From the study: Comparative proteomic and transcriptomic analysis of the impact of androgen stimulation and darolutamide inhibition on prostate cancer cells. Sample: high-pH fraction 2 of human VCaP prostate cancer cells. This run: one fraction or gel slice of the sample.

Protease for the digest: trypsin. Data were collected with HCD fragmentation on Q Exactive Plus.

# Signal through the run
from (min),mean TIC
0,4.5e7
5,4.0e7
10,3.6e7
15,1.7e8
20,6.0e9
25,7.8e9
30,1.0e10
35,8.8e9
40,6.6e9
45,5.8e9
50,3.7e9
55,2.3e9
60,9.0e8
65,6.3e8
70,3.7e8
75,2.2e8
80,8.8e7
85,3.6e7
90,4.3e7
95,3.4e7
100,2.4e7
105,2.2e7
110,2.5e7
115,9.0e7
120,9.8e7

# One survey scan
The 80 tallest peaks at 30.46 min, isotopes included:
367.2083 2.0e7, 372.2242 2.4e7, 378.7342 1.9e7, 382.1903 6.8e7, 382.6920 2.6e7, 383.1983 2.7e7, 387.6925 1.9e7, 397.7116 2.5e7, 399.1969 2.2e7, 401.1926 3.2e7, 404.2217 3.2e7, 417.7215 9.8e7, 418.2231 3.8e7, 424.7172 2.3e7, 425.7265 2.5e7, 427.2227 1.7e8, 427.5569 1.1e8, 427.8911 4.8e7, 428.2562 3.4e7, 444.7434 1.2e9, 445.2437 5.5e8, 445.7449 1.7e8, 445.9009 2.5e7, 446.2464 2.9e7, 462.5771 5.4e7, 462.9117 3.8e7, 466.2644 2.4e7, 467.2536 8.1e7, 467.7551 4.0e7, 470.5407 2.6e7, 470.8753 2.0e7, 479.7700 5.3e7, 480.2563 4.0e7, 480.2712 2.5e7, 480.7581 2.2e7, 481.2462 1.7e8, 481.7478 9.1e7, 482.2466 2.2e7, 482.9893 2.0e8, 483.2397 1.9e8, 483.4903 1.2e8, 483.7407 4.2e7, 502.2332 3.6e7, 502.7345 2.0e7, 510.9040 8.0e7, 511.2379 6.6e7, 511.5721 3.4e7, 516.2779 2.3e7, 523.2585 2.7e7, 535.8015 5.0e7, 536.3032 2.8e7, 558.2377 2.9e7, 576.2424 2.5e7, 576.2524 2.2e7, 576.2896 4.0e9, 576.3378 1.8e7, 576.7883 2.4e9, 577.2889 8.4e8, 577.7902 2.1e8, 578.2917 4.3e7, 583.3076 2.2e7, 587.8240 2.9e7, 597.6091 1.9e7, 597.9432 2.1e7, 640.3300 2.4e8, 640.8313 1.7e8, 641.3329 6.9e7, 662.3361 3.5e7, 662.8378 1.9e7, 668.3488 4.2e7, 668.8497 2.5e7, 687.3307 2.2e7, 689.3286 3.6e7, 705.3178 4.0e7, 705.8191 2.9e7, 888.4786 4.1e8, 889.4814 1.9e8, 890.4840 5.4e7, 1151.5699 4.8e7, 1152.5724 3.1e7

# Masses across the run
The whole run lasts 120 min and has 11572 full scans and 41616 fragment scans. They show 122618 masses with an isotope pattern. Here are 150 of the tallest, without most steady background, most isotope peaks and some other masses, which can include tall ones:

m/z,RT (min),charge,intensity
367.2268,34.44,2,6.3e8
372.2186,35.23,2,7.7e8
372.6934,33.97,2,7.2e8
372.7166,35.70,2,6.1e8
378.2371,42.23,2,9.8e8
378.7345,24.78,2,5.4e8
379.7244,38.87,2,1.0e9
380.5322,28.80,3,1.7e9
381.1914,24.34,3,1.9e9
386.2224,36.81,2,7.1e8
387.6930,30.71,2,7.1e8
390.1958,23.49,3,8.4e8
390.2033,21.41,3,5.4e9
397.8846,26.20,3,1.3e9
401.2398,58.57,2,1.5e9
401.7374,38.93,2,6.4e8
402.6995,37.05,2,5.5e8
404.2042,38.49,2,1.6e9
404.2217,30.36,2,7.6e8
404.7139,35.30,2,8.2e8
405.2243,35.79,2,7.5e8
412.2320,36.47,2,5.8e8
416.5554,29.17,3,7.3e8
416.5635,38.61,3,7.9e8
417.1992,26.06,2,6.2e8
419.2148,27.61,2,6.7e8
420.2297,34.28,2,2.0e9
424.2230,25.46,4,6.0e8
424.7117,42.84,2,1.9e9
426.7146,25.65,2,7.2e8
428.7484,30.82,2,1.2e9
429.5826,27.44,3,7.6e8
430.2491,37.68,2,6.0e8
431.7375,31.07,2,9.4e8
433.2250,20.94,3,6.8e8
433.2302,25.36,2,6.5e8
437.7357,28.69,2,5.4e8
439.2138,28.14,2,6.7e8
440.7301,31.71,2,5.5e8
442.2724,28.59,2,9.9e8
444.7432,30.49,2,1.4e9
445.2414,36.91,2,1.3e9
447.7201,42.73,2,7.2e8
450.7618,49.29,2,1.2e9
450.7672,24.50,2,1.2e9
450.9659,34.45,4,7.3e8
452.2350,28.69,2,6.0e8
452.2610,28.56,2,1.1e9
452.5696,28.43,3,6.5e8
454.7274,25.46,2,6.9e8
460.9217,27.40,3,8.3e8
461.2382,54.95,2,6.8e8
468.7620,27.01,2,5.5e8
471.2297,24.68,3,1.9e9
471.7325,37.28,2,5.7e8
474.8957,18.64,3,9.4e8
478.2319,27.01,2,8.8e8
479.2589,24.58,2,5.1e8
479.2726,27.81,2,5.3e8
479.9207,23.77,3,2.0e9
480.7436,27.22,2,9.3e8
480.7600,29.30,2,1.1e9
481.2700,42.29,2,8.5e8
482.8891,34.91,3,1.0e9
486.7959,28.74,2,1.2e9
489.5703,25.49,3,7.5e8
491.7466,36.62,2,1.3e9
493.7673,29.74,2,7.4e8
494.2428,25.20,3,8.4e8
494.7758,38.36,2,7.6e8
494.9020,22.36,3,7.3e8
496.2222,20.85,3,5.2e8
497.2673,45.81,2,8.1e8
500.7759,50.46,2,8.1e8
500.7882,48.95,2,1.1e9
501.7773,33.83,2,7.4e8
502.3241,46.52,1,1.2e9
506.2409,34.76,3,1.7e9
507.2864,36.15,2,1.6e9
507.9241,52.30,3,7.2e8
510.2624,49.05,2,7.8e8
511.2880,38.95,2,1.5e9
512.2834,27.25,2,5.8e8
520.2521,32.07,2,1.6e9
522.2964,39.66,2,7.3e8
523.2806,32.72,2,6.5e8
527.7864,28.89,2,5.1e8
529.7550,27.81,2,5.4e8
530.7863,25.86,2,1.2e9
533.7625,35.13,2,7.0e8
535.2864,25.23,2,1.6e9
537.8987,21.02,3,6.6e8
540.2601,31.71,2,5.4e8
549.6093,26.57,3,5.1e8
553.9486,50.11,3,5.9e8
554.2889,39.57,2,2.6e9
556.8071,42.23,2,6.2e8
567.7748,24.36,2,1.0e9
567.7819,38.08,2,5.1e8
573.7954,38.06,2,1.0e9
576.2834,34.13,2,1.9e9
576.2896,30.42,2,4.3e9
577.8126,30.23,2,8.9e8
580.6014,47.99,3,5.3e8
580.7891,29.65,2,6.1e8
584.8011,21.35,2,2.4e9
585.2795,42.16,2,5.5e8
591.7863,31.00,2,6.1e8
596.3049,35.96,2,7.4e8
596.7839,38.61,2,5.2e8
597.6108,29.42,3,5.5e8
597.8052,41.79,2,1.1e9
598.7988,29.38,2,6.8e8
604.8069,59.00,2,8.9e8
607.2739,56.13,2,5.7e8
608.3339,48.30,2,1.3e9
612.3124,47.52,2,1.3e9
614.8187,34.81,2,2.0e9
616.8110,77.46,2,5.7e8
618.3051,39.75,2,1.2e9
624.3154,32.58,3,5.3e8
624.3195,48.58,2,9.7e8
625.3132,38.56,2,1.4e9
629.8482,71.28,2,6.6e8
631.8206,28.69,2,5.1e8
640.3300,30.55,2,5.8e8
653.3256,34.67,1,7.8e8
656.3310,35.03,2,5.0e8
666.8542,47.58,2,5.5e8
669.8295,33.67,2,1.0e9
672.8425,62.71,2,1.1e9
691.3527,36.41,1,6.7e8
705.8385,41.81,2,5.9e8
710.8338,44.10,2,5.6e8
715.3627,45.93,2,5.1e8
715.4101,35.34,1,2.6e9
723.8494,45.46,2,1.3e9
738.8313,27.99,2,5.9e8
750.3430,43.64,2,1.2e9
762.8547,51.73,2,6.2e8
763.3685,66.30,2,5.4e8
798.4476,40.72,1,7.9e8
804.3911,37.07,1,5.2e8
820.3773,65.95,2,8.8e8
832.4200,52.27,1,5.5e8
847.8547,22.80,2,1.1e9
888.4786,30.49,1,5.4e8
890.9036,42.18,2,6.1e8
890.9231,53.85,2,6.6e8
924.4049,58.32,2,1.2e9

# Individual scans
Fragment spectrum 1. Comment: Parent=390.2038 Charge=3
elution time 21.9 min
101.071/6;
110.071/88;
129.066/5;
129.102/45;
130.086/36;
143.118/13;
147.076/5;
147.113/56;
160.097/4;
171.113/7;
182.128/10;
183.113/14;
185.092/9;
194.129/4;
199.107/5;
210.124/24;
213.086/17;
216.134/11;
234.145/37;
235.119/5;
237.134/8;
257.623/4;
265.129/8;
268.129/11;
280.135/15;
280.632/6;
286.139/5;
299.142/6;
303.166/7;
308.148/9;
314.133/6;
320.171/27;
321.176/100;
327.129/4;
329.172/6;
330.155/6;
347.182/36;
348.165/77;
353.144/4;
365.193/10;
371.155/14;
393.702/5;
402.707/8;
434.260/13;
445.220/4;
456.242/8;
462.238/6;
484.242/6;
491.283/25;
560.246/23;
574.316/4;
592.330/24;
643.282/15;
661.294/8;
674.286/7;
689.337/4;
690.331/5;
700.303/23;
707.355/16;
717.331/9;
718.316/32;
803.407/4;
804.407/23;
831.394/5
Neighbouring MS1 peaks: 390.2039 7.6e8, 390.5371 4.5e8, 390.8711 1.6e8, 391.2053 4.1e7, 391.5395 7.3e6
Candidate peptides:
#1 QVHPDTGISSK (prob. 99%)
Peaks accounted for: {"147.113": "y1", "234.145": "y2", "321.176": "y3", "434.260": "y4", "491.283": "y5", "592.330": "y6", "707.355": "y7", "804.407": "y8", "402.707": "y8^2", "365.193": "b3", "129.102": "y1-H2O", "130.086": "y1-NH3", "216.134": "y2-H2O", "303.166": "y3-H2O", "574.316": "y6-H2O", "690.331": "y7-NH3", "393.702": "y8-H2O^2", "210.124": "b2-H2O", "347.182": "b3-H2O", "348.165": "b3-NH3", "445.220": "b4-NH3", "560.246": "b5-NH3", "280.135": "b5-H2O^2", "661.294": "b6-NH3", "717.331": "b7-H2O", "718.316": "b7-NH3", "831.394": "b8-NH3", "101.071": "a1", "143.118": "internal GI-CO", "171.113": "internal GI", "185.092": "internal PD-CO", "213.086": "internal PD", "235.119": "internal HP", "237.134": "internal VH", "314.133": "internal PDT", "371.155": "internal PDTG", "484.242": "internal PDTGI", "110.071": "imm. H"}

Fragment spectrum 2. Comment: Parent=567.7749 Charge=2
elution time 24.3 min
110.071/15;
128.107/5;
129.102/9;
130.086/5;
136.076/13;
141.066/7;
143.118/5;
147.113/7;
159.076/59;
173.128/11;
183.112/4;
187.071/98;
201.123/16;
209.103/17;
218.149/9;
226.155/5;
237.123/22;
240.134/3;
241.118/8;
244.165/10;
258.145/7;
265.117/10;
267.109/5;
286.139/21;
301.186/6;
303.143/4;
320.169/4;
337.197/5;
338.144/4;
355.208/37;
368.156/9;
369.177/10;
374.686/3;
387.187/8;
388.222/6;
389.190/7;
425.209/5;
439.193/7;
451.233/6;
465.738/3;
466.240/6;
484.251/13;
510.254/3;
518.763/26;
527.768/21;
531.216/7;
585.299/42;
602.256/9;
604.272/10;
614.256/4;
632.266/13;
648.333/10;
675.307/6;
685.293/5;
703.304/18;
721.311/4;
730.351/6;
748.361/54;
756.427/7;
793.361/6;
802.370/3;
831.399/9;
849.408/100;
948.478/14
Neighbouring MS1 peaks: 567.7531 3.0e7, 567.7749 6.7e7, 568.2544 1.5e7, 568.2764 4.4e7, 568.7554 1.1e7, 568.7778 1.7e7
Candidate peptides:
#1 DAVTYTEHAK (prob. 99%)
Peaks accounted for: {"147.113": "y1", "218.149": "y2", "355.208": "y3", "484.251": "y4", "585.299": "y5", "748.361": "y6", "374.686": "y6^2", "849.408": "y7", "425.209": "y7^2", "948.478": "y8", "187.071": "b2", "286.139": "b3", "387.187": "b4", "129.102": "y1-H2O", "130.086": "y1-NH3", "201.123": "y2-NH3", "337.197": "y3-H2O", "466.240": "y4-H2O", "730.351": "y6-H2O", "831.399": "y7-H2O", "465.738": "y8-H2O^2", "369.177": "b4-H2O", "159.076": "a2", "258.145": "a3", "209.103": "internal HA", "237.123": "internal TY-CO", "265.117": "internal TY", "267.109": "internal EH", "338.144": "internal EHA", "368.156": "internal TEH", "439.193": "internal TEHA", "531.216": "internal YTEH", "110.071": "imm. H", "136.076": "imm. Y"}

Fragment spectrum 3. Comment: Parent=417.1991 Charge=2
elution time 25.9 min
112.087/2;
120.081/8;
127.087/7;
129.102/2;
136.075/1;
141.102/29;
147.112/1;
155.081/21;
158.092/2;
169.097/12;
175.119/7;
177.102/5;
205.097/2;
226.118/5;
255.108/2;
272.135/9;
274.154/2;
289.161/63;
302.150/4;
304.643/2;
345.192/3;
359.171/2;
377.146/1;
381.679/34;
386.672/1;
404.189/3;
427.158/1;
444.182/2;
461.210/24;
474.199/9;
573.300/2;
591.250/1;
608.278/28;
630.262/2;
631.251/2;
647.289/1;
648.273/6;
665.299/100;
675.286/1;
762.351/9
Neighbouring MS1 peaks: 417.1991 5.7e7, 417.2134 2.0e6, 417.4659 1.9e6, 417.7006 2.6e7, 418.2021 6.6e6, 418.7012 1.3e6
Candidate peptides:
#1 APGFGDNR (prob. 99%)
Peaks accounted for: {"175.119": "y1", "289.161": "y2", "404.189": "y3", "461.210": "y4", "608.278": "y5", "304.643": "y5^2", "665.299": "y6", "762.351": "y7", "381.679": "y7^2", "169.097": "b2", "226.118": "b3", "158.092": "y1-NH3", "272.135": "y2-NH3", "444.182": "y4-NH3", "591.250": "y5-NH3", "647.289": "y6-H2O", "648.273": "y6-NH3", "141.102": "a2", "127.087": "internal PG-CO", "155.081": "internal PG", "177.102": "internal GF-CO", "205.097": "internal GF", "302.150": "internal PGF", "359.171": "internal PGFG", "377.146": "internal GFGD", "474.199": "internal PGFGD", "112.087": "imm. R-NH3", "120.081": "imm. F"}

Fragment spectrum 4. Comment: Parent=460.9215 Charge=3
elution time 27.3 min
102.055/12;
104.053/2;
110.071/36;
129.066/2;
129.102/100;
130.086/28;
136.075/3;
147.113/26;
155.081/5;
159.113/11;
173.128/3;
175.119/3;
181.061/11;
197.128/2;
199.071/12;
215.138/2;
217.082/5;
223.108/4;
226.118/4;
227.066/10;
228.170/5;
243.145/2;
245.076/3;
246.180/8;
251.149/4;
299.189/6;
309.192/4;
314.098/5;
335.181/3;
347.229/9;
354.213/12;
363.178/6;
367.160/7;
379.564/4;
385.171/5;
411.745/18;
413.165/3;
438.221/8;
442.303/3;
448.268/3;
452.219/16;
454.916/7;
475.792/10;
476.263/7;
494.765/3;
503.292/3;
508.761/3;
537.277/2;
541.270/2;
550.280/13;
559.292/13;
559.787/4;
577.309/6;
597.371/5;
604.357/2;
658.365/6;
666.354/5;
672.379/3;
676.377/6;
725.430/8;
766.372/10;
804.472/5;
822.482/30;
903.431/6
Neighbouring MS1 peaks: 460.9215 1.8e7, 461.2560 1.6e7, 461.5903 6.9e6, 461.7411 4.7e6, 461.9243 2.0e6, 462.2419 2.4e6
Candidate peptides:
#1 EDSVKPGAHLTVK (prob. 99%)
Peaks accounted for: {"147.113": "y1", "246.180": "y2", "347.229": "y3", "597.371": "y5", "299.189": "y5^2", "725.430": "y7", "822.482": "y8", "411.745": "y8^2", "475.792": "y9^2", "379.564": "y11^3", "245.076": "b2", "129.102": "y1-H2O", "130.086": "y1-NH3", "228.170": "y2-H2O", "442.303": "y4-H2O", "354.213": "y7-H2O^2", "804.472": "y8-H2O", "227.066": "b2-H2O", "314.098": "b3-H2O", "413.165": "b4-H2O", "766.372": "b8-H2O", "903.431": "b9-H2O", "452.219": "b9-H2O^2", "508.761": "b10-H2O^2", "102.055": "a1", "217.082": "a2", "454.916": "precursor-H2O^3", "129.066": "internal GA", "155.081": "internal PG", "197.128": "internal LT-H2O", "215.138": "internal LT", "226.118": "internal PGA", "251.149": "internal HL", "363.178": "internal PGAH", "476.263": "internal PGAHL", "577.309": "internal PGAHLT", "110.071": "imm. H"}

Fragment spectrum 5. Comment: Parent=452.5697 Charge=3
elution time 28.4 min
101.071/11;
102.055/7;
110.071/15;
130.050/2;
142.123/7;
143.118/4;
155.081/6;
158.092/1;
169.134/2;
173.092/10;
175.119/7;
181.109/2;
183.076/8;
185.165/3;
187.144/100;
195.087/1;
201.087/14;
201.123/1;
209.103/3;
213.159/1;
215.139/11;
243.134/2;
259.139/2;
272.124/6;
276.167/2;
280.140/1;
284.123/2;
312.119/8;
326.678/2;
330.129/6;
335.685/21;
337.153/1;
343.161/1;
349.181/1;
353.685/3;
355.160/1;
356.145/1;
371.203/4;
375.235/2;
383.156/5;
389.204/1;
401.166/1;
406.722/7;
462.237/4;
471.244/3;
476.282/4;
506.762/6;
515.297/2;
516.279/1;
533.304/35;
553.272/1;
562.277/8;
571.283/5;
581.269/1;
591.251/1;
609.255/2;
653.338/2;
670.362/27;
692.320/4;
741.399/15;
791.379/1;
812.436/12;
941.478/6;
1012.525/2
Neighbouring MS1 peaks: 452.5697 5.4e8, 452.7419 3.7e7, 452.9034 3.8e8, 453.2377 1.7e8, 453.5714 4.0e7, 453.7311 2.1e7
Candidate peptides:
#1 TIEAEAAHGTVTR (prob. 99%)
Peaks accounted for: {"175.119": "y1", "276.167": "y2", "375.235": "y3", "476.282": "y4", "533.304": "y5", "670.362": "y6", "335.685": "y6^2", "741.399": "y7", "371.203": "y7^2", "812.436": "y8", "406.722": "y8^2", "941.478": "y9", "471.244": "y9^2", "1012.525": "y10", "506.762": "y10^2", "571.283": "y11^2", "215.139": "b2", "158.092": "y1-NH3", "259.139": "y2-NH3", "515.297": "y5-H2O", "516.279": "y5-NH3", "653.338": "y6-NH3", "326.678": "y6-H2O^2", "462.237": "y9-H2O^2", "562.277": "y11-H2O^2", "187.144": "a2", "173.092": "internal EA-CO", "181.109": "internal AH-CO", "183.076": "internal EA-H2O", "195.087": "internal HG", "201.087": "internal EA", "201.123": "internal TV", "209.103": "internal AH", "243.134": "internal IE", "272.124": "internal AEA", "280.140": "internal AAH", "312.119": "internal EAE-H2O", "330.129": "internal EAE", "343.161": "internal AEAA", "401.166": "internal EAEA", "102.055": "imm. E", "110.071": "imm. H"}

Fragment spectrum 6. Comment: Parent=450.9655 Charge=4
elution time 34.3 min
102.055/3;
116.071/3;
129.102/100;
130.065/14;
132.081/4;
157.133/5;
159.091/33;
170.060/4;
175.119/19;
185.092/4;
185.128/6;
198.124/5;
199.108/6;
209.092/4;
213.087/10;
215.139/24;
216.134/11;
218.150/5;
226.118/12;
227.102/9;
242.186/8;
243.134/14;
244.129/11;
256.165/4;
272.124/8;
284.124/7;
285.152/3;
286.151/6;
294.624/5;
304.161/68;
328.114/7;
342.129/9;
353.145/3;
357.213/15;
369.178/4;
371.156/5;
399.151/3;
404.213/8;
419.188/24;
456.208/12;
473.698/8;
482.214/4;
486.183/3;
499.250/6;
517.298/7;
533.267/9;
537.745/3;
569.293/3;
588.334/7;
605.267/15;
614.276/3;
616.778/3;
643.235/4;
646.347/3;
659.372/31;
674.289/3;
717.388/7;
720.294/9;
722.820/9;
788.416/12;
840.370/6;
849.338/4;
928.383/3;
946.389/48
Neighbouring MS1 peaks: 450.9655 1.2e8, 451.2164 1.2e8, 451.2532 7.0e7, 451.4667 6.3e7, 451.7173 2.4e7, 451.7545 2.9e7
Candidate peptides:
#1 IKDPDASKPEDWDER (prob. 99%)
Peaks accounted for: {"175.119": "y1", "304.161": "y2", "419.188": "y3", "605.267": "y4", "720.294": "y5", "849.338": "y6", "946.389": "y7", "473.698": "y7^2", "537.745": "y8^2", "616.778": "y10^2", "674.289": "y11^2", "722.820": "y12^2", "482.214": "y12^3", "242.186": "b2", "357.213": "b3", "569.293": "b5", "285.152": "b5^2", "286.151": "y2-H2O", "294.624": "y4-NH3^2", "928.383": "y7-H2O", "185.092": "internal DP-CO", "198.124": "internal SK-H2O", "199.108": "internal PE-CO", "209.092": "internal PE-H2O", "213.087": "internal DP", "216.134": "internal SK", "227.102": "internal PE", "244.129": "internal KD", "284.124": "internal PDA", "328.114": "internal DPD", "342.129": "internal PED", "371.156": "internal PDAS", "399.151": "internal DPDA", "456.208": "internal KDPD", "499.250": "internal PDASK", "643.235": "internal PEDWD", "102.055": "imm. E", "159.091": "imm. W"}
Apparently also in the isolation window: LEAALGEAK [z=2] - y2 218.150, b2 243.134, y4 404.213, y5 517.298, y6 588.334, y7 659.372, y8 788.416

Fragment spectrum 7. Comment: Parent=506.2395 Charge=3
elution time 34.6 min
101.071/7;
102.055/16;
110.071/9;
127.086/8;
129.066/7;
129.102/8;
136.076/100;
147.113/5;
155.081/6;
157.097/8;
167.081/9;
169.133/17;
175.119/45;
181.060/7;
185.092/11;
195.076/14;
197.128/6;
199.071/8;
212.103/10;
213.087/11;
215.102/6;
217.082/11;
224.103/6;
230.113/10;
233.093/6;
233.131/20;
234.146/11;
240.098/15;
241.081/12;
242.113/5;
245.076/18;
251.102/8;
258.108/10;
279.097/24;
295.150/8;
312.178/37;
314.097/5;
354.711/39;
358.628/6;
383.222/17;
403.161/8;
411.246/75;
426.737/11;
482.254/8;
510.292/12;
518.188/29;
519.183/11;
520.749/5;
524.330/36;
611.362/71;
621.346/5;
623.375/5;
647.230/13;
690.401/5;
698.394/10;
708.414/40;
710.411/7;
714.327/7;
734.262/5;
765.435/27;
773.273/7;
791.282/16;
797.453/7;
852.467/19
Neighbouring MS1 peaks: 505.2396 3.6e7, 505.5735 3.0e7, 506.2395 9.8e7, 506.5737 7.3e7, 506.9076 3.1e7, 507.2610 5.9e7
Candidate peptides:
#1 QEYDESGPSIVHR (prob. 99%)
Peaks accounted for: {"175.119": "y1", "312.178": "y2", "411.246": "y3", "524.330": "y4", "611.362": "y5", "708.414": "y6", "354.711": "y6^2", "765.435": "y7", "383.222": "y7^2", "852.467": "y8", "426.737": "y8^2", "258.108": "b2", "295.150": "y2-NH3", "690.401": "y6-H2O", "482.254": "y9-H2O^2", "240.098": "b2-H2O", "241.081": "b2-NH3", "403.161": "b3-H2O", "518.188": "b4-H2O", "647.230": "b5-H2O", "734.262": "b6-H2O", "791.282": "b7-H2O", "101.071": "a1", "230.113": "a2", "127.086": "internal GP-CO", "155.081": "internal GP", "157.097": "internal PS-CO", "167.081": "internal PS-H2O", "185.092": "internal PS", "199.071": "internal ES-H2O", "217.082": "internal ES", "224.103": "internal SGP-H2O", "242.113": "internal SGP", "245.076": "internal DE", "251.102": "internal YD-CO", "279.097": "internal YD", "102.055": "imm. E", "110.071": "imm. H", "136.076": "imm. Y"}

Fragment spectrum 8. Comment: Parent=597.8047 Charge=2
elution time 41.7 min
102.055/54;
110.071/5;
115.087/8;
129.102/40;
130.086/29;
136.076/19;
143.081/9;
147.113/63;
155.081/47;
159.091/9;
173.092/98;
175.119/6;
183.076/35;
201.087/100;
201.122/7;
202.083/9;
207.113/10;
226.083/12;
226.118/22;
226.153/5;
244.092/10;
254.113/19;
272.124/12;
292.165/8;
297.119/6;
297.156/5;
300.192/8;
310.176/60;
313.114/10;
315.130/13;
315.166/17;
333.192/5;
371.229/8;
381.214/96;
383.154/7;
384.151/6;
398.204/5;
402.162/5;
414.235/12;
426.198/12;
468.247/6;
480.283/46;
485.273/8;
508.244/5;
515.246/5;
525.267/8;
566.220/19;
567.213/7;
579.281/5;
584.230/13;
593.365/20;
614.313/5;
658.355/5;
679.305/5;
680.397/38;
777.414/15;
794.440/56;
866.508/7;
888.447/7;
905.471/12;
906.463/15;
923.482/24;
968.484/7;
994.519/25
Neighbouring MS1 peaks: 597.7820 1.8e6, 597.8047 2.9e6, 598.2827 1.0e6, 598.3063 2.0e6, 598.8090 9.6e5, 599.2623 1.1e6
Candidate peptides:
#1 EAAENSLVAYK (prob. 99%)
Peaks accounted for: {"147.113": "y1", "310.176": "y2", "381.214": "y3", "480.283": "y4", "593.365": "y5", "680.397": "y6", "794.440": "y7", "923.482": "y8", "994.519": "y9", "201.087": "b2", "272.124": "b3", "129.102": "y1-H2O", "130.086": "y1-NH3", "292.165": "y2-H2O", "777.414": "y7-NH3", "905.471": "y8-H2O", "906.463": "y8-NH3", "183.076": "b2-H2O", "254.113": "b3-H2O", "383.154": "b4-H2O", "584.230": "b6-H2O", "102.055": "a1", "173.092": "a2", "115.087": "internal AA-CO", "143.081": "internal AA", "201.122": "internal SL", "202.083": "internal NS", "226.083": "internal EN-H2O", "244.092": "internal EN", "297.119": "internal AEN-H2O", "297.156": "internal NSL-H2O", "300.192": "internal SLV", "315.130": "internal AEN", "315.166": "internal NSL", "371.229": "internal SLVA", "402.162": "internal AENS", "414.235": "internal NSLV", "136.076": "imm. Y"}

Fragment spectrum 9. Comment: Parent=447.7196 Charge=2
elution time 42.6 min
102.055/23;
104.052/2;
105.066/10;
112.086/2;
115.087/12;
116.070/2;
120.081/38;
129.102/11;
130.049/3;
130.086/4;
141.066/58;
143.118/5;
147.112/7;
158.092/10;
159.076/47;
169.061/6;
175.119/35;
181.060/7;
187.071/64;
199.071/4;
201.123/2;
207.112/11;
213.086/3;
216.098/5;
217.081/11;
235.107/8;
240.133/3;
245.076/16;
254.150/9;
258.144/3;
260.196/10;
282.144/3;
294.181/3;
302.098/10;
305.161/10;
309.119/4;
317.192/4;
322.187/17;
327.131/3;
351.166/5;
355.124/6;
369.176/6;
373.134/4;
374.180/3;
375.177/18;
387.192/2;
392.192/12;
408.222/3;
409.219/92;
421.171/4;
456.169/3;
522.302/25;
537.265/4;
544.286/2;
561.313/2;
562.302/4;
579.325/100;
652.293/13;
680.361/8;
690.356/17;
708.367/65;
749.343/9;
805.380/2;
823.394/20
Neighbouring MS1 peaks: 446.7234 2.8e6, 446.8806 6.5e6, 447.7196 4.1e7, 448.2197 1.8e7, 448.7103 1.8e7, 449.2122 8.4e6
Candidate peptides:
#1 ADEGISFR (prob. 99%)
Peaks accounted for: {"175.119": "y1", "322.187": "y2", "409.219": "y3", "522.302": "y4", "579.325": "y5", "708.367": "y6", "823.394": "y7", "187.071": "b2", "373.134": "b4", "158.092": "y1-NH3", "305.161": "y2-NH3", "392.192": "y3-NH3", "561.313": "y5-H2O", "562.302": "y5-NH3", "690.356": "y6-H2O", "805.380": "y7-H2O", "169.061": "b2-H2O", "355.124": "b4-H2O", "159.076": "a2", "201.123": "internal IS", "207.112": "internal SF-CO", "217.081": "internal DE-CO", "235.107": "internal SF", "240.133": "internal GIS-H2O", "245.076": "internal DE", "258.144": "internal GIS", "302.098": "internal DEG", "102.055": "imm. E", "112.086": "imm. R-NH3", "120.081": "imm. F"}

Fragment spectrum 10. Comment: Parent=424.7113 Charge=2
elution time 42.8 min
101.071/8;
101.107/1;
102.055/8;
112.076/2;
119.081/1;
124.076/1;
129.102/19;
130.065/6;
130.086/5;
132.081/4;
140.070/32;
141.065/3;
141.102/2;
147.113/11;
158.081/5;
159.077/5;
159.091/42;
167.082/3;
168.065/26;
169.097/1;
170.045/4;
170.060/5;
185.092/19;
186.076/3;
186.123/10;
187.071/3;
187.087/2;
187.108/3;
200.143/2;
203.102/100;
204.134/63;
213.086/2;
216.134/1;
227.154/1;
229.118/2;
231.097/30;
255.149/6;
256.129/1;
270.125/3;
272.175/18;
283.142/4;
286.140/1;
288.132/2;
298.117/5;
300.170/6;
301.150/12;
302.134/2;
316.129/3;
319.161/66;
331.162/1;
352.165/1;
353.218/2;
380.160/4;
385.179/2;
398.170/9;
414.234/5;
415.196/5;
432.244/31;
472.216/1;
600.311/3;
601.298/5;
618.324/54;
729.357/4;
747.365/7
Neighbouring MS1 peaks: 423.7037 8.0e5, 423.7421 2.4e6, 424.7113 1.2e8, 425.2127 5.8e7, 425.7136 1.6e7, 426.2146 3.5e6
Candidate peptides:
#1 TEWLDGK (prob. 99%)
Peaks accounted for: {"147.113": "y1", "204.134": "y2", "319.161": "y3", "432.244": "y4", "618.324": "y5", "747.365": "y6", "231.097": "b2", "129.102": "y1-H2O", "130.086": "y1-NH3", "186.123": "y2-H2O", "187.108": "y2-NH3", "301.150": "y3-H2O", "302.134": "y3-NH3", "414.234": "y4-H2O", "600.311": "y5-H2O", "601.298": "y5-NH3", "729.357": "y6-H2O", "213.086": "b2-H2O", "203.102": "a2", "229.118": "internal LD", "272.175": "internal WL-CO", "286.140": "internal LDG", "288.132": "internal EW-CO", "298.117": "internal EW-H2O", "300.170": "internal WL", "316.129": "internal EW", "415.196": "internal WLD", "472.216": "internal WLDG", "101.107": "imm. K", "102.055": "imm. E", "159.091": "imm. W"}

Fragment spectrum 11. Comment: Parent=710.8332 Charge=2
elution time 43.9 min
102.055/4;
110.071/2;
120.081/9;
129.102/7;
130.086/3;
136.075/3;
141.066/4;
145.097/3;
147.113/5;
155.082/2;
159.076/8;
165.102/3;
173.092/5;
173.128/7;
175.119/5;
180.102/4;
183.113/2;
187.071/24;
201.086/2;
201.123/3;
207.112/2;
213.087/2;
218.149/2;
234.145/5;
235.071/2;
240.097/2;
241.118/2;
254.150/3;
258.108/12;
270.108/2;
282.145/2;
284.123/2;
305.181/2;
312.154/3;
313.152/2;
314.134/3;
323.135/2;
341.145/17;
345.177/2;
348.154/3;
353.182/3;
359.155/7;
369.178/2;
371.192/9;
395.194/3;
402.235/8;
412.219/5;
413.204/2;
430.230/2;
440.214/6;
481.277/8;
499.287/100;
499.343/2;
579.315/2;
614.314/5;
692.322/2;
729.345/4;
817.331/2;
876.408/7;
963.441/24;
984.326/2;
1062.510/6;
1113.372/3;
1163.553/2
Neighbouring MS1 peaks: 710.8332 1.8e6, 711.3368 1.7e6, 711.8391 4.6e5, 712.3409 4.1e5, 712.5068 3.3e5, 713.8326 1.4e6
Candidate peptides:
#1 GEATVSFDDPPSAK (prob. 99%)
Peaks accounted for: {"147.113": "y1", "218.149": "y2", "305.181": "y3", "402.235": "y4", "499.287": "y5", "614.314": "y6", "729.345": "y7", "876.408": "y8", "963.441": "y9", "1062.510": "y10", "1163.553": "y11", "187.071": "b2", "258.108": "b3", "359.155": "b4", "692.322": "b7", "129.102": "y1-H2O", "130.086": "y1-NH3", "201.123": "y2-NH3", "481.277": "y5-H2O", "240.097": "b3-H2O", "341.145": "b4-H2O", "440.214": "b5-H2O", "159.076": "a2", "145.097": "internal AT-CO", "155.082": "internal AT-H2O", "173.092": "internal AT", "201.086": "internal EA", "213.087": "internal DP", "282.145": "internal PPS", "353.182": "internal PPSA", "102.055": "imm. E", "120.081": "imm. F"}

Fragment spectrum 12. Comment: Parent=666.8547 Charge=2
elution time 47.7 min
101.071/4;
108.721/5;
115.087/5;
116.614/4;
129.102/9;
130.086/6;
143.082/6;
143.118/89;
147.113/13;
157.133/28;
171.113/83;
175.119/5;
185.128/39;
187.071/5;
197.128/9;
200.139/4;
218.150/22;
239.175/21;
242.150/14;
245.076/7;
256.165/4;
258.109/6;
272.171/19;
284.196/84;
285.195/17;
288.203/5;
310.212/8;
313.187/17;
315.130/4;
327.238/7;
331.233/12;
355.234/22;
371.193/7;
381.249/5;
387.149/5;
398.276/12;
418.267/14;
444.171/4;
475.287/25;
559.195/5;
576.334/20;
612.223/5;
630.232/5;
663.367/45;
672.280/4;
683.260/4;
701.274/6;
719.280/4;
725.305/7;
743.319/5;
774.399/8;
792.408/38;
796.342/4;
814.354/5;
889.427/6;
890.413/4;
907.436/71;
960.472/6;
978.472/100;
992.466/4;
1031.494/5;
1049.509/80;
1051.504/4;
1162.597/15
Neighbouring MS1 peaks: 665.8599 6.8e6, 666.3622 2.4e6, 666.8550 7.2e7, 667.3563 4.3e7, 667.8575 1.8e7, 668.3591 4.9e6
Candidate peptides:
#1 GILAADESTGSIAK (prob. 99%)
Peaks accounted for: {"147.113": "y1", "218.150": "y2", "331.233": "y3", "418.267": "y4", "475.287": "y5", "576.334": "y6", "663.367": "y7", "792.408": "y8", "907.436": "y9", "978.472": "y10", "1049.509": "y11", "1162.597": "y12", "171.113": "b2", "284.196": "b3", "355.234": "b4", "129.102": "y1-H2O", "130.086": "y1-NH3", "200.139": "y2-H2O", "774.399": "y8-H2O", "889.427": "y9-H2O", "890.413": "y9-NH3", "1031.494": "y11-H2O", "143.118": "a2", "327.238": "a4", "115.087": "internal AA-CO", "143.082": "internal AA", "157.133": "internal LA-CO", "185.128": "internal LA", "187.071": "internal AD", "245.076": "internal DE", "256.165": "internal LAA", "258.109": "internal AAD", "371.193": "internal LAAD", "387.149": "internal AADE"}

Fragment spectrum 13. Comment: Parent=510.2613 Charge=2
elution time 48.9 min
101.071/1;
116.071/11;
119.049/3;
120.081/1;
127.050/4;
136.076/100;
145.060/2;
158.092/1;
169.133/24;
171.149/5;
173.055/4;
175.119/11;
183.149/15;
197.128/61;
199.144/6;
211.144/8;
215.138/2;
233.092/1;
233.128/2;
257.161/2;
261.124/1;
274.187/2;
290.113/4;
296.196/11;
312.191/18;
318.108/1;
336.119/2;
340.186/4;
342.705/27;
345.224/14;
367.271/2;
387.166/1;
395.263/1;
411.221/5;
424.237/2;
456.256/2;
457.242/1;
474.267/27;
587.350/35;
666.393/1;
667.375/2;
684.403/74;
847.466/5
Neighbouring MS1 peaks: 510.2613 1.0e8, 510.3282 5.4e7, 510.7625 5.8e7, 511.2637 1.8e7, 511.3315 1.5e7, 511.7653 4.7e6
Candidate peptides:
#1 GDYPLEAVR (prob. 99%)
Peaks accounted for: {"175.119": "y1", "274.187": "y2", "345.224": "y3", "474.267": "y4", "587.350": "y5", "684.403": "y6", "342.705": "y6^2", "847.466": "y7", "424.237": "y7^2", "173.055": "b2", "336.119": "b3", "158.092": "y1-NH3", "257.161": "y2-NH3", "456.256": "y4-H2O", "457.242": "y4-NH3", "666.393": "y6-H2O", "667.375": "y6-NH3", "318.108": "b3-H2O", "145.060": "a2", "183.149": "internal PL-CO", "211.144": "internal PL", "233.128": "internal YP-CO", "261.124": "internal YP", "340.186": "internal PLE", "411.221": "internal PLEA", "136.076": "imm. Y"}

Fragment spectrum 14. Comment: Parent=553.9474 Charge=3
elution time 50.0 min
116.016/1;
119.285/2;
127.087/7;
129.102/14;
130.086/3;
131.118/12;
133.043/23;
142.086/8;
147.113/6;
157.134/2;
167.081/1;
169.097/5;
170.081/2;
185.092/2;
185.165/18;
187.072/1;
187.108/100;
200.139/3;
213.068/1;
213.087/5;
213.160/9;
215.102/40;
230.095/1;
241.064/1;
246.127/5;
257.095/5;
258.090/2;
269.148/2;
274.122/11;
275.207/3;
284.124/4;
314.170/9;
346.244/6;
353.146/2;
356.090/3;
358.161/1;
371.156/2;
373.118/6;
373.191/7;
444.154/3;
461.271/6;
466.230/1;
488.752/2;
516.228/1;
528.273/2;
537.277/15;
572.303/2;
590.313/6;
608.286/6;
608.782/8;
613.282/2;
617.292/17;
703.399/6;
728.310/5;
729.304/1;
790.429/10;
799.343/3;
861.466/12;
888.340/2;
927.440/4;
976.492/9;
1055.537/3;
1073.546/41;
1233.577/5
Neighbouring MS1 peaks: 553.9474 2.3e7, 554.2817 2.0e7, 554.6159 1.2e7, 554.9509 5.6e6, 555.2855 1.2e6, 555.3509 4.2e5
Candidate peptides:
#1 DVVIC[+57.0215]PDASLEDAKK (prob. 99%)
Peaks accounted for: {"147.113": "y1", "275.207": "y2", "346.244": "y3", "461.271": "y4", "590.313": "y5", "703.399": "y6", "790.429": "y7", "861.466": "y8", "976.492": "y9", "488.752": "y9^2", "1073.546": "y10", "537.277": "y10^2", "1233.577": "y11", "617.292": "y11^2", "215.102": "b2", "314.170": "b3", "129.102": "y1-H2O", "130.086": "y1-NH3", "572.303": "y5-H2O", "1055.537": "y10-H2O", "528.273": "y10-H2O^2", "608.286": "y11-H2O^2", "608.782": "y11-NH3^2", "187.108": "a2", "185.092": "internal PD-CO", "185.165": "internal VI-CO", "187.072": "internal DA", "200.139": "internal AK", "213.087": "internal PD", "213.160": "internal VI", "230.095": "internal C[+57.0215]P-CO", "246.127": "internal IC[+57.0215]-CO", "258.090": "internal C[+57.0215]P", "274.122": "internal IC[+57.0215]", "284.124": "internal PDA", "358.161": "internal LED", "371.156": "internal PDAS", "373.118": "internal C[+57.0215]PD", "373.191": "internal VIC[+57.0215]", "444.154": "internal C[+57.0215]PDA", "613.282": "internal PDASLE", "133.043": "imm. C(cam)"}

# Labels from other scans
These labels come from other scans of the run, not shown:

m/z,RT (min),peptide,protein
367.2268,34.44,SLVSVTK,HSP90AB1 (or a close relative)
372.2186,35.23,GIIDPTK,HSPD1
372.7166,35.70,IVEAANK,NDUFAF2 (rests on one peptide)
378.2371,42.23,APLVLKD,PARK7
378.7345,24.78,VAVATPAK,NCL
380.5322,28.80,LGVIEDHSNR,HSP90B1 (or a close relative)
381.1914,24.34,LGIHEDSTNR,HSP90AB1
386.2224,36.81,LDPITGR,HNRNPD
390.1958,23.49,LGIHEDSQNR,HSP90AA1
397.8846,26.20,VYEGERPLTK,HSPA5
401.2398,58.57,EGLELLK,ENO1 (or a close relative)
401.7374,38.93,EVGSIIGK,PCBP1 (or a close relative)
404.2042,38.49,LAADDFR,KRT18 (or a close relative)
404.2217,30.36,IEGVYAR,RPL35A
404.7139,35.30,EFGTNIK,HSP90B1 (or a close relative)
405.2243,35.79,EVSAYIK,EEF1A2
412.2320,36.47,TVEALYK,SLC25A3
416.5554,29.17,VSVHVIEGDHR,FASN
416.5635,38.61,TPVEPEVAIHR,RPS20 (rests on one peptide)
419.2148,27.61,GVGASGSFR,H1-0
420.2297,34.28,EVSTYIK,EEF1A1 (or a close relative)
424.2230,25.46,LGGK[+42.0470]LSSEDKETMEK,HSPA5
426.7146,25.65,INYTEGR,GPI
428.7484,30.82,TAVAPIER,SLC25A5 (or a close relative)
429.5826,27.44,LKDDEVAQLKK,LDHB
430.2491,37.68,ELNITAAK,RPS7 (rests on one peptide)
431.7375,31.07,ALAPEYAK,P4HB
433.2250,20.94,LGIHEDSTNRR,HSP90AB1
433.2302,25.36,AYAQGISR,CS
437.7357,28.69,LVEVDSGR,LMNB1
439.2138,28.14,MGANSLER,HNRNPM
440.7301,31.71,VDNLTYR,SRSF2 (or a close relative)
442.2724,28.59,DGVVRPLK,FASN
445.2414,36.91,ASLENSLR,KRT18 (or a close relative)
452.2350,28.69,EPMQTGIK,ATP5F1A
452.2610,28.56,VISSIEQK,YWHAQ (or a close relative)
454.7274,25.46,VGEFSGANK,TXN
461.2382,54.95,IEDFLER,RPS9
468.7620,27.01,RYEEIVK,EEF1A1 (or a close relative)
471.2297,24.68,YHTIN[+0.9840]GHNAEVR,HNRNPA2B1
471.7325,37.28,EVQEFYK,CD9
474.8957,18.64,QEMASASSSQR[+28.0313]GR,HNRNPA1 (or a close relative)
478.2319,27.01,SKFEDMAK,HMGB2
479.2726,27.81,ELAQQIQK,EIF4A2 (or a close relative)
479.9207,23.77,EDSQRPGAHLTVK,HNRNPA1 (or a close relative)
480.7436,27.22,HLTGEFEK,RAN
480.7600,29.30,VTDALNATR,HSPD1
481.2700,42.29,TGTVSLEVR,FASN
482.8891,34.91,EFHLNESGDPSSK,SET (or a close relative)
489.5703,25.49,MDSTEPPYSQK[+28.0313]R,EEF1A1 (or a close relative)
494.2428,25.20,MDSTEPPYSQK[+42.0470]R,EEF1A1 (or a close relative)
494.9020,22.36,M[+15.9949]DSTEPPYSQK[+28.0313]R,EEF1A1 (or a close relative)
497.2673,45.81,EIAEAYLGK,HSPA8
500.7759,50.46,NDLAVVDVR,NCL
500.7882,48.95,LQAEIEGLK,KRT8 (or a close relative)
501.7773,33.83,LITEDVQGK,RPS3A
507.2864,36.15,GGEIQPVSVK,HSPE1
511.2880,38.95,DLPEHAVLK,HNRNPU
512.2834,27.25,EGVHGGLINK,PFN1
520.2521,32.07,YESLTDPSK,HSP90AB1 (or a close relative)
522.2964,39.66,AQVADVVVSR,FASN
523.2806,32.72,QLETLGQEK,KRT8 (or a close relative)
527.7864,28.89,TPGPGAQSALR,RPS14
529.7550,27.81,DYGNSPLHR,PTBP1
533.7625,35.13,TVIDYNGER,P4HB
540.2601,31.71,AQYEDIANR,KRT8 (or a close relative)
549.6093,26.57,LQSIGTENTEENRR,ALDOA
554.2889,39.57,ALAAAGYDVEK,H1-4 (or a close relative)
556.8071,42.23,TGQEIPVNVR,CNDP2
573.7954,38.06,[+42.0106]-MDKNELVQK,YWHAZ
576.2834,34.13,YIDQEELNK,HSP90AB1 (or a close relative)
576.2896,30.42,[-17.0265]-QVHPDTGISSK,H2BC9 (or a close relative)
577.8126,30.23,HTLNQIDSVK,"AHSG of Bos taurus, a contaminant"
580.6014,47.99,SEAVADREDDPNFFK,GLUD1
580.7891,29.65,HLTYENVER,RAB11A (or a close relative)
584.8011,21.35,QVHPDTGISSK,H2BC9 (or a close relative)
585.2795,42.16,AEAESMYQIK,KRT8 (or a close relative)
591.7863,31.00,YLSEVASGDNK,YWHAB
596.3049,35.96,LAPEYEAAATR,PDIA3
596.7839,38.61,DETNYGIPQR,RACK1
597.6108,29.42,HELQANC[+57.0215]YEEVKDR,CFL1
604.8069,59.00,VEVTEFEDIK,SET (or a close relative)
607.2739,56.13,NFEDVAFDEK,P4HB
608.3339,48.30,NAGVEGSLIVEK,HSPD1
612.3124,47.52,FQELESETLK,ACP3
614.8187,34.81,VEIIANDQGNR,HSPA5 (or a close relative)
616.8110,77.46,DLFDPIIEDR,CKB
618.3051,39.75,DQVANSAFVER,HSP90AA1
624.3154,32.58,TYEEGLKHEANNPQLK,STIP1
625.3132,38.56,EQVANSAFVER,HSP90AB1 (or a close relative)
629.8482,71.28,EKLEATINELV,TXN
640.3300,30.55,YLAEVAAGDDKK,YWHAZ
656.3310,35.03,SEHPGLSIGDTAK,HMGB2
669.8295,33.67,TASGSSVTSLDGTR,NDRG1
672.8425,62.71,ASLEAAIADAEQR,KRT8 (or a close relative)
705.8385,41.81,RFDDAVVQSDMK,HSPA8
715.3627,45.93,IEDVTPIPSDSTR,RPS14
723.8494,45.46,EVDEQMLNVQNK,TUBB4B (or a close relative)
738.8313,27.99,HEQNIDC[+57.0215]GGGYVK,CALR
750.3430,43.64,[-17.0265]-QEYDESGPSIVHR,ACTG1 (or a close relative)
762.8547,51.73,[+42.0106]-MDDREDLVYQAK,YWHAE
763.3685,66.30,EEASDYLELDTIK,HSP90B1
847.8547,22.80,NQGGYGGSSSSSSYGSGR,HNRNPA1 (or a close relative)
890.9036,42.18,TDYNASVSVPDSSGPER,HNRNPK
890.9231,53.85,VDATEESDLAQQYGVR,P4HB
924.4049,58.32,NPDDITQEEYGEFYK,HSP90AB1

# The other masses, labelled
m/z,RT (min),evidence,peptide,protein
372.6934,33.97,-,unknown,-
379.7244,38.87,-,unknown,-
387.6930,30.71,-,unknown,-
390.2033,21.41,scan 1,QVHPDTGISSK,H2BC9 (or a close relative)
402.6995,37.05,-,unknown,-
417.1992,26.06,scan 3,APGFGDNR,HSPD1
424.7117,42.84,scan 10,TEWLDGK,PPIA (or a close relative)
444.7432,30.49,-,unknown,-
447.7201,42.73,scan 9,ADEGISFR,PRDX1
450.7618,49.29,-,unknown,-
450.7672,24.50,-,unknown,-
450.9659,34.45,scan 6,IKDPDASKPEDWDER,CALR
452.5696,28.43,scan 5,TIEAEAAHGTVTR,IDH2
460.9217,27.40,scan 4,EDSVKPGAHLTVK,HNRNPA3
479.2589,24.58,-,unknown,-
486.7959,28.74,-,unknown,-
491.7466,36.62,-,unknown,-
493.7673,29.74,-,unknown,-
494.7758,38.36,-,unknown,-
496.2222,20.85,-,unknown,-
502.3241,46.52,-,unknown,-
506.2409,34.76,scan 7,QEYDESGPSIVHR,ACTG1 (or a close relative)
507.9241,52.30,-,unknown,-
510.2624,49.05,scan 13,GDYPLEAVR,PKM
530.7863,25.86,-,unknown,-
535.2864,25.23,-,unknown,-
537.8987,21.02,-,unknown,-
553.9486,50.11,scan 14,DVVIC[+57.0215]PDASLEDAKK,PARK7
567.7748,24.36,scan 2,DAVTYTEHAK,H4C1
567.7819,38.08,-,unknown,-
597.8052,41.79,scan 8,EAAENSLVAYK,YWHAE
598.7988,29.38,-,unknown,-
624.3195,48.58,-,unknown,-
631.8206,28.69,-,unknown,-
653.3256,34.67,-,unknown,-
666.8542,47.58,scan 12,GILAADESTGSIAK,ALDOA
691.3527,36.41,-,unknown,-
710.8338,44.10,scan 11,GEATVSFDDPPSAK,FUS (or a close relative)
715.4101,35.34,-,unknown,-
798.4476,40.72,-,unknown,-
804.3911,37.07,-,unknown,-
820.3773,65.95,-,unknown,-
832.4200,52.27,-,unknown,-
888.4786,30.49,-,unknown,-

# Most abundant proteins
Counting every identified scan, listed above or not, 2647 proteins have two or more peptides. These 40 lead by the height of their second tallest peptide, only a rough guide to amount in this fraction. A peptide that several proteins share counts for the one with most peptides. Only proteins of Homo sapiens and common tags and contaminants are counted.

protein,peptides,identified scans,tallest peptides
"Endoplasmic reticulum chaperone BiP (HSPA5, P11021)",14,40,2.0e9 2.0e9 1.3e9
"Heat shock protein HSP 90-beta (HSP90AB1, P08238)",20,50,2.1e9 1.9e9 1.9e9
"Keratin, type I cytoskeletal 18 (KRT18, P05783)",17,25,1.6e9 1.3e9 1.1e9
"60 kDa heat shock protein, mitochondrial (HSPD1, P10809)",14,23,1.4e9 1.3e9 1.1e9
"Keratin, type II cytoskeletal 8 (KRT8, P05787)",22,60,1.1e9 1.1e9 6.5e8
"Heterogeneous nuclear ribonucleoprotein A1 (HNRNPA1, P09651) (or a close relative)",12,22,2.0e9 1.1e9 9.4e8
"14-3-3 protein theta (YWHAQ, P27348)",7,15,1.1e9 1.0e9 1.6e7
"Protein SET (SET, Q01105)",6,14,1.0e9 8.9e8 4.2e8
"Fatty acid synthase (FASN, P49327)",24,47,9.9e8 8.5e8 7.3e8
"Heat shock protein HSP 90-alpha (HSP90AA1, P07900)",8,17,1.2e9 8.4e8 5.3e8
"Elongation factor 1-alpha 1 (EEF1A1, P68104) (or a close relative)",5,17,2.0e9 8.4e8 5.5e8
"Endoplasmin (HSP90B1, P14625)",10,21,1.7e9 8.2e8 5.4e8
"Pyruvate kinase PKM (PKM, P14618)",6,13,1.0e9 7.8e8 1.2e8
"Protein disulfide-isomerase (P4HB, P07237)",12,21,9.4e8 7.0e8 6.6e8
"Small ribosomal subunit protein uS4 (RPS9, P46781)",4,9,8.6e8 6.8e8 4.0e8
"Thioredoxin (TXN, P10599)",4,4,6.9e8 6.6e8 2.4e6
"14-3-3 protein epsilon (YWHAE, P62258)",12,40,1.1e9 6.2e8 3.1e8
"Heat shock cognate 71 kDa protein (HSPA8, P11142)",7,22,8.1e8 6.1e8 5.9e8
"ATP synthase F(1) complex subunit alpha, mitochondrial (ATP5F1A, P25705)",6,9,1.1e9 6.0e8 4.2e8
"Calreticulin (CALR, P27797)",12,30,7.3e8 5.9e8 4.1e8
"Parkinson disease protein 7 (PARK7, Q99497)",11,23,9.8e8 5.9e8 1.4e8
"14-3-3 protein zeta/delta (YWHAZ, P63104)",6,15,1.0e9 5.8e8 1.6e8
"Nucleolin (NCL, P19338)",8,19,8.1e8 5.4e8 4.5e8
"Fructose-bisphosphate aldolase A (ALDOA, P04075)",7,9,5.5e8 5.1e8 2.2e8
"Small ribosomal subunit protein uS11 (RPS14, P62263)",3,4,5.1e8 5.1e8 1.2e6
"High mobility group protein B2 (HMGB2, P26583)",4,8,8.8e8 5.0e8 7.5e7
"Heterogeneous nuclear ribonucleoproteins A2/B1 (HNRNPA2B1, P22626)",10,24,1.9e9 4.9e8 4.3e8
"Non-POU domain-containing octamer-binding protein (NONO, Q15233)",12,29,1.2e9 4.6e8 3.8e8
"Transketolase (TKT, P29401)",7,14,4.9e8 4.6e8 4.2e8
"Large ribosomal subunit protein eL33 (RPL35A, P18077)",3,4,7.6e8 4.5e8 2.2e7
"Peroxiredoxin-1 (PRDX1, Q06830)",3,3,7.2e8 4.5e8 1.5e8
"Lamin-B1 (LMNB1, P20700)",19,26,5.4e8 4.4e8 2.1e8
"Heterogeneous nuclear ribonucleoprotein K (HNRNPK, P61978)",8,18,6.1e8 4.3e8 4.5e7
"Glutamate dehydrogenase 1, mitochondrial (GLUD1, P00367)",7,14,5.3e8 4.2e8 8.4e7
"Stress-induced-phosphoprotein 1 (STIP1, P31948)",16,24,5.3e8 4.0e8 3.7e8
"Protein NDRG1 (NDRG1, Q92597)",7,24,1.0e9 4.0e8 3.7e8
"Poly(rC)-binding protein 1 (PCBP1, Q15365)",5,6,6.4e8 4.0e8 2.5e8
"Isocitrate dehydrogenase [NADP], mitochondrial (IDH2, P48735)",10,31,6.5e8 3.9e8 3.6e8
"SERPINE1 mRNA-binding protein 1 (SERBP1, Q8NC51)",9,22,4.2e8 3.9e8 9.4e7
"Protein disulfide-isomerase A3 (PDIA3, P30101)",10,16,7.4e8 3.9e8 2.2e8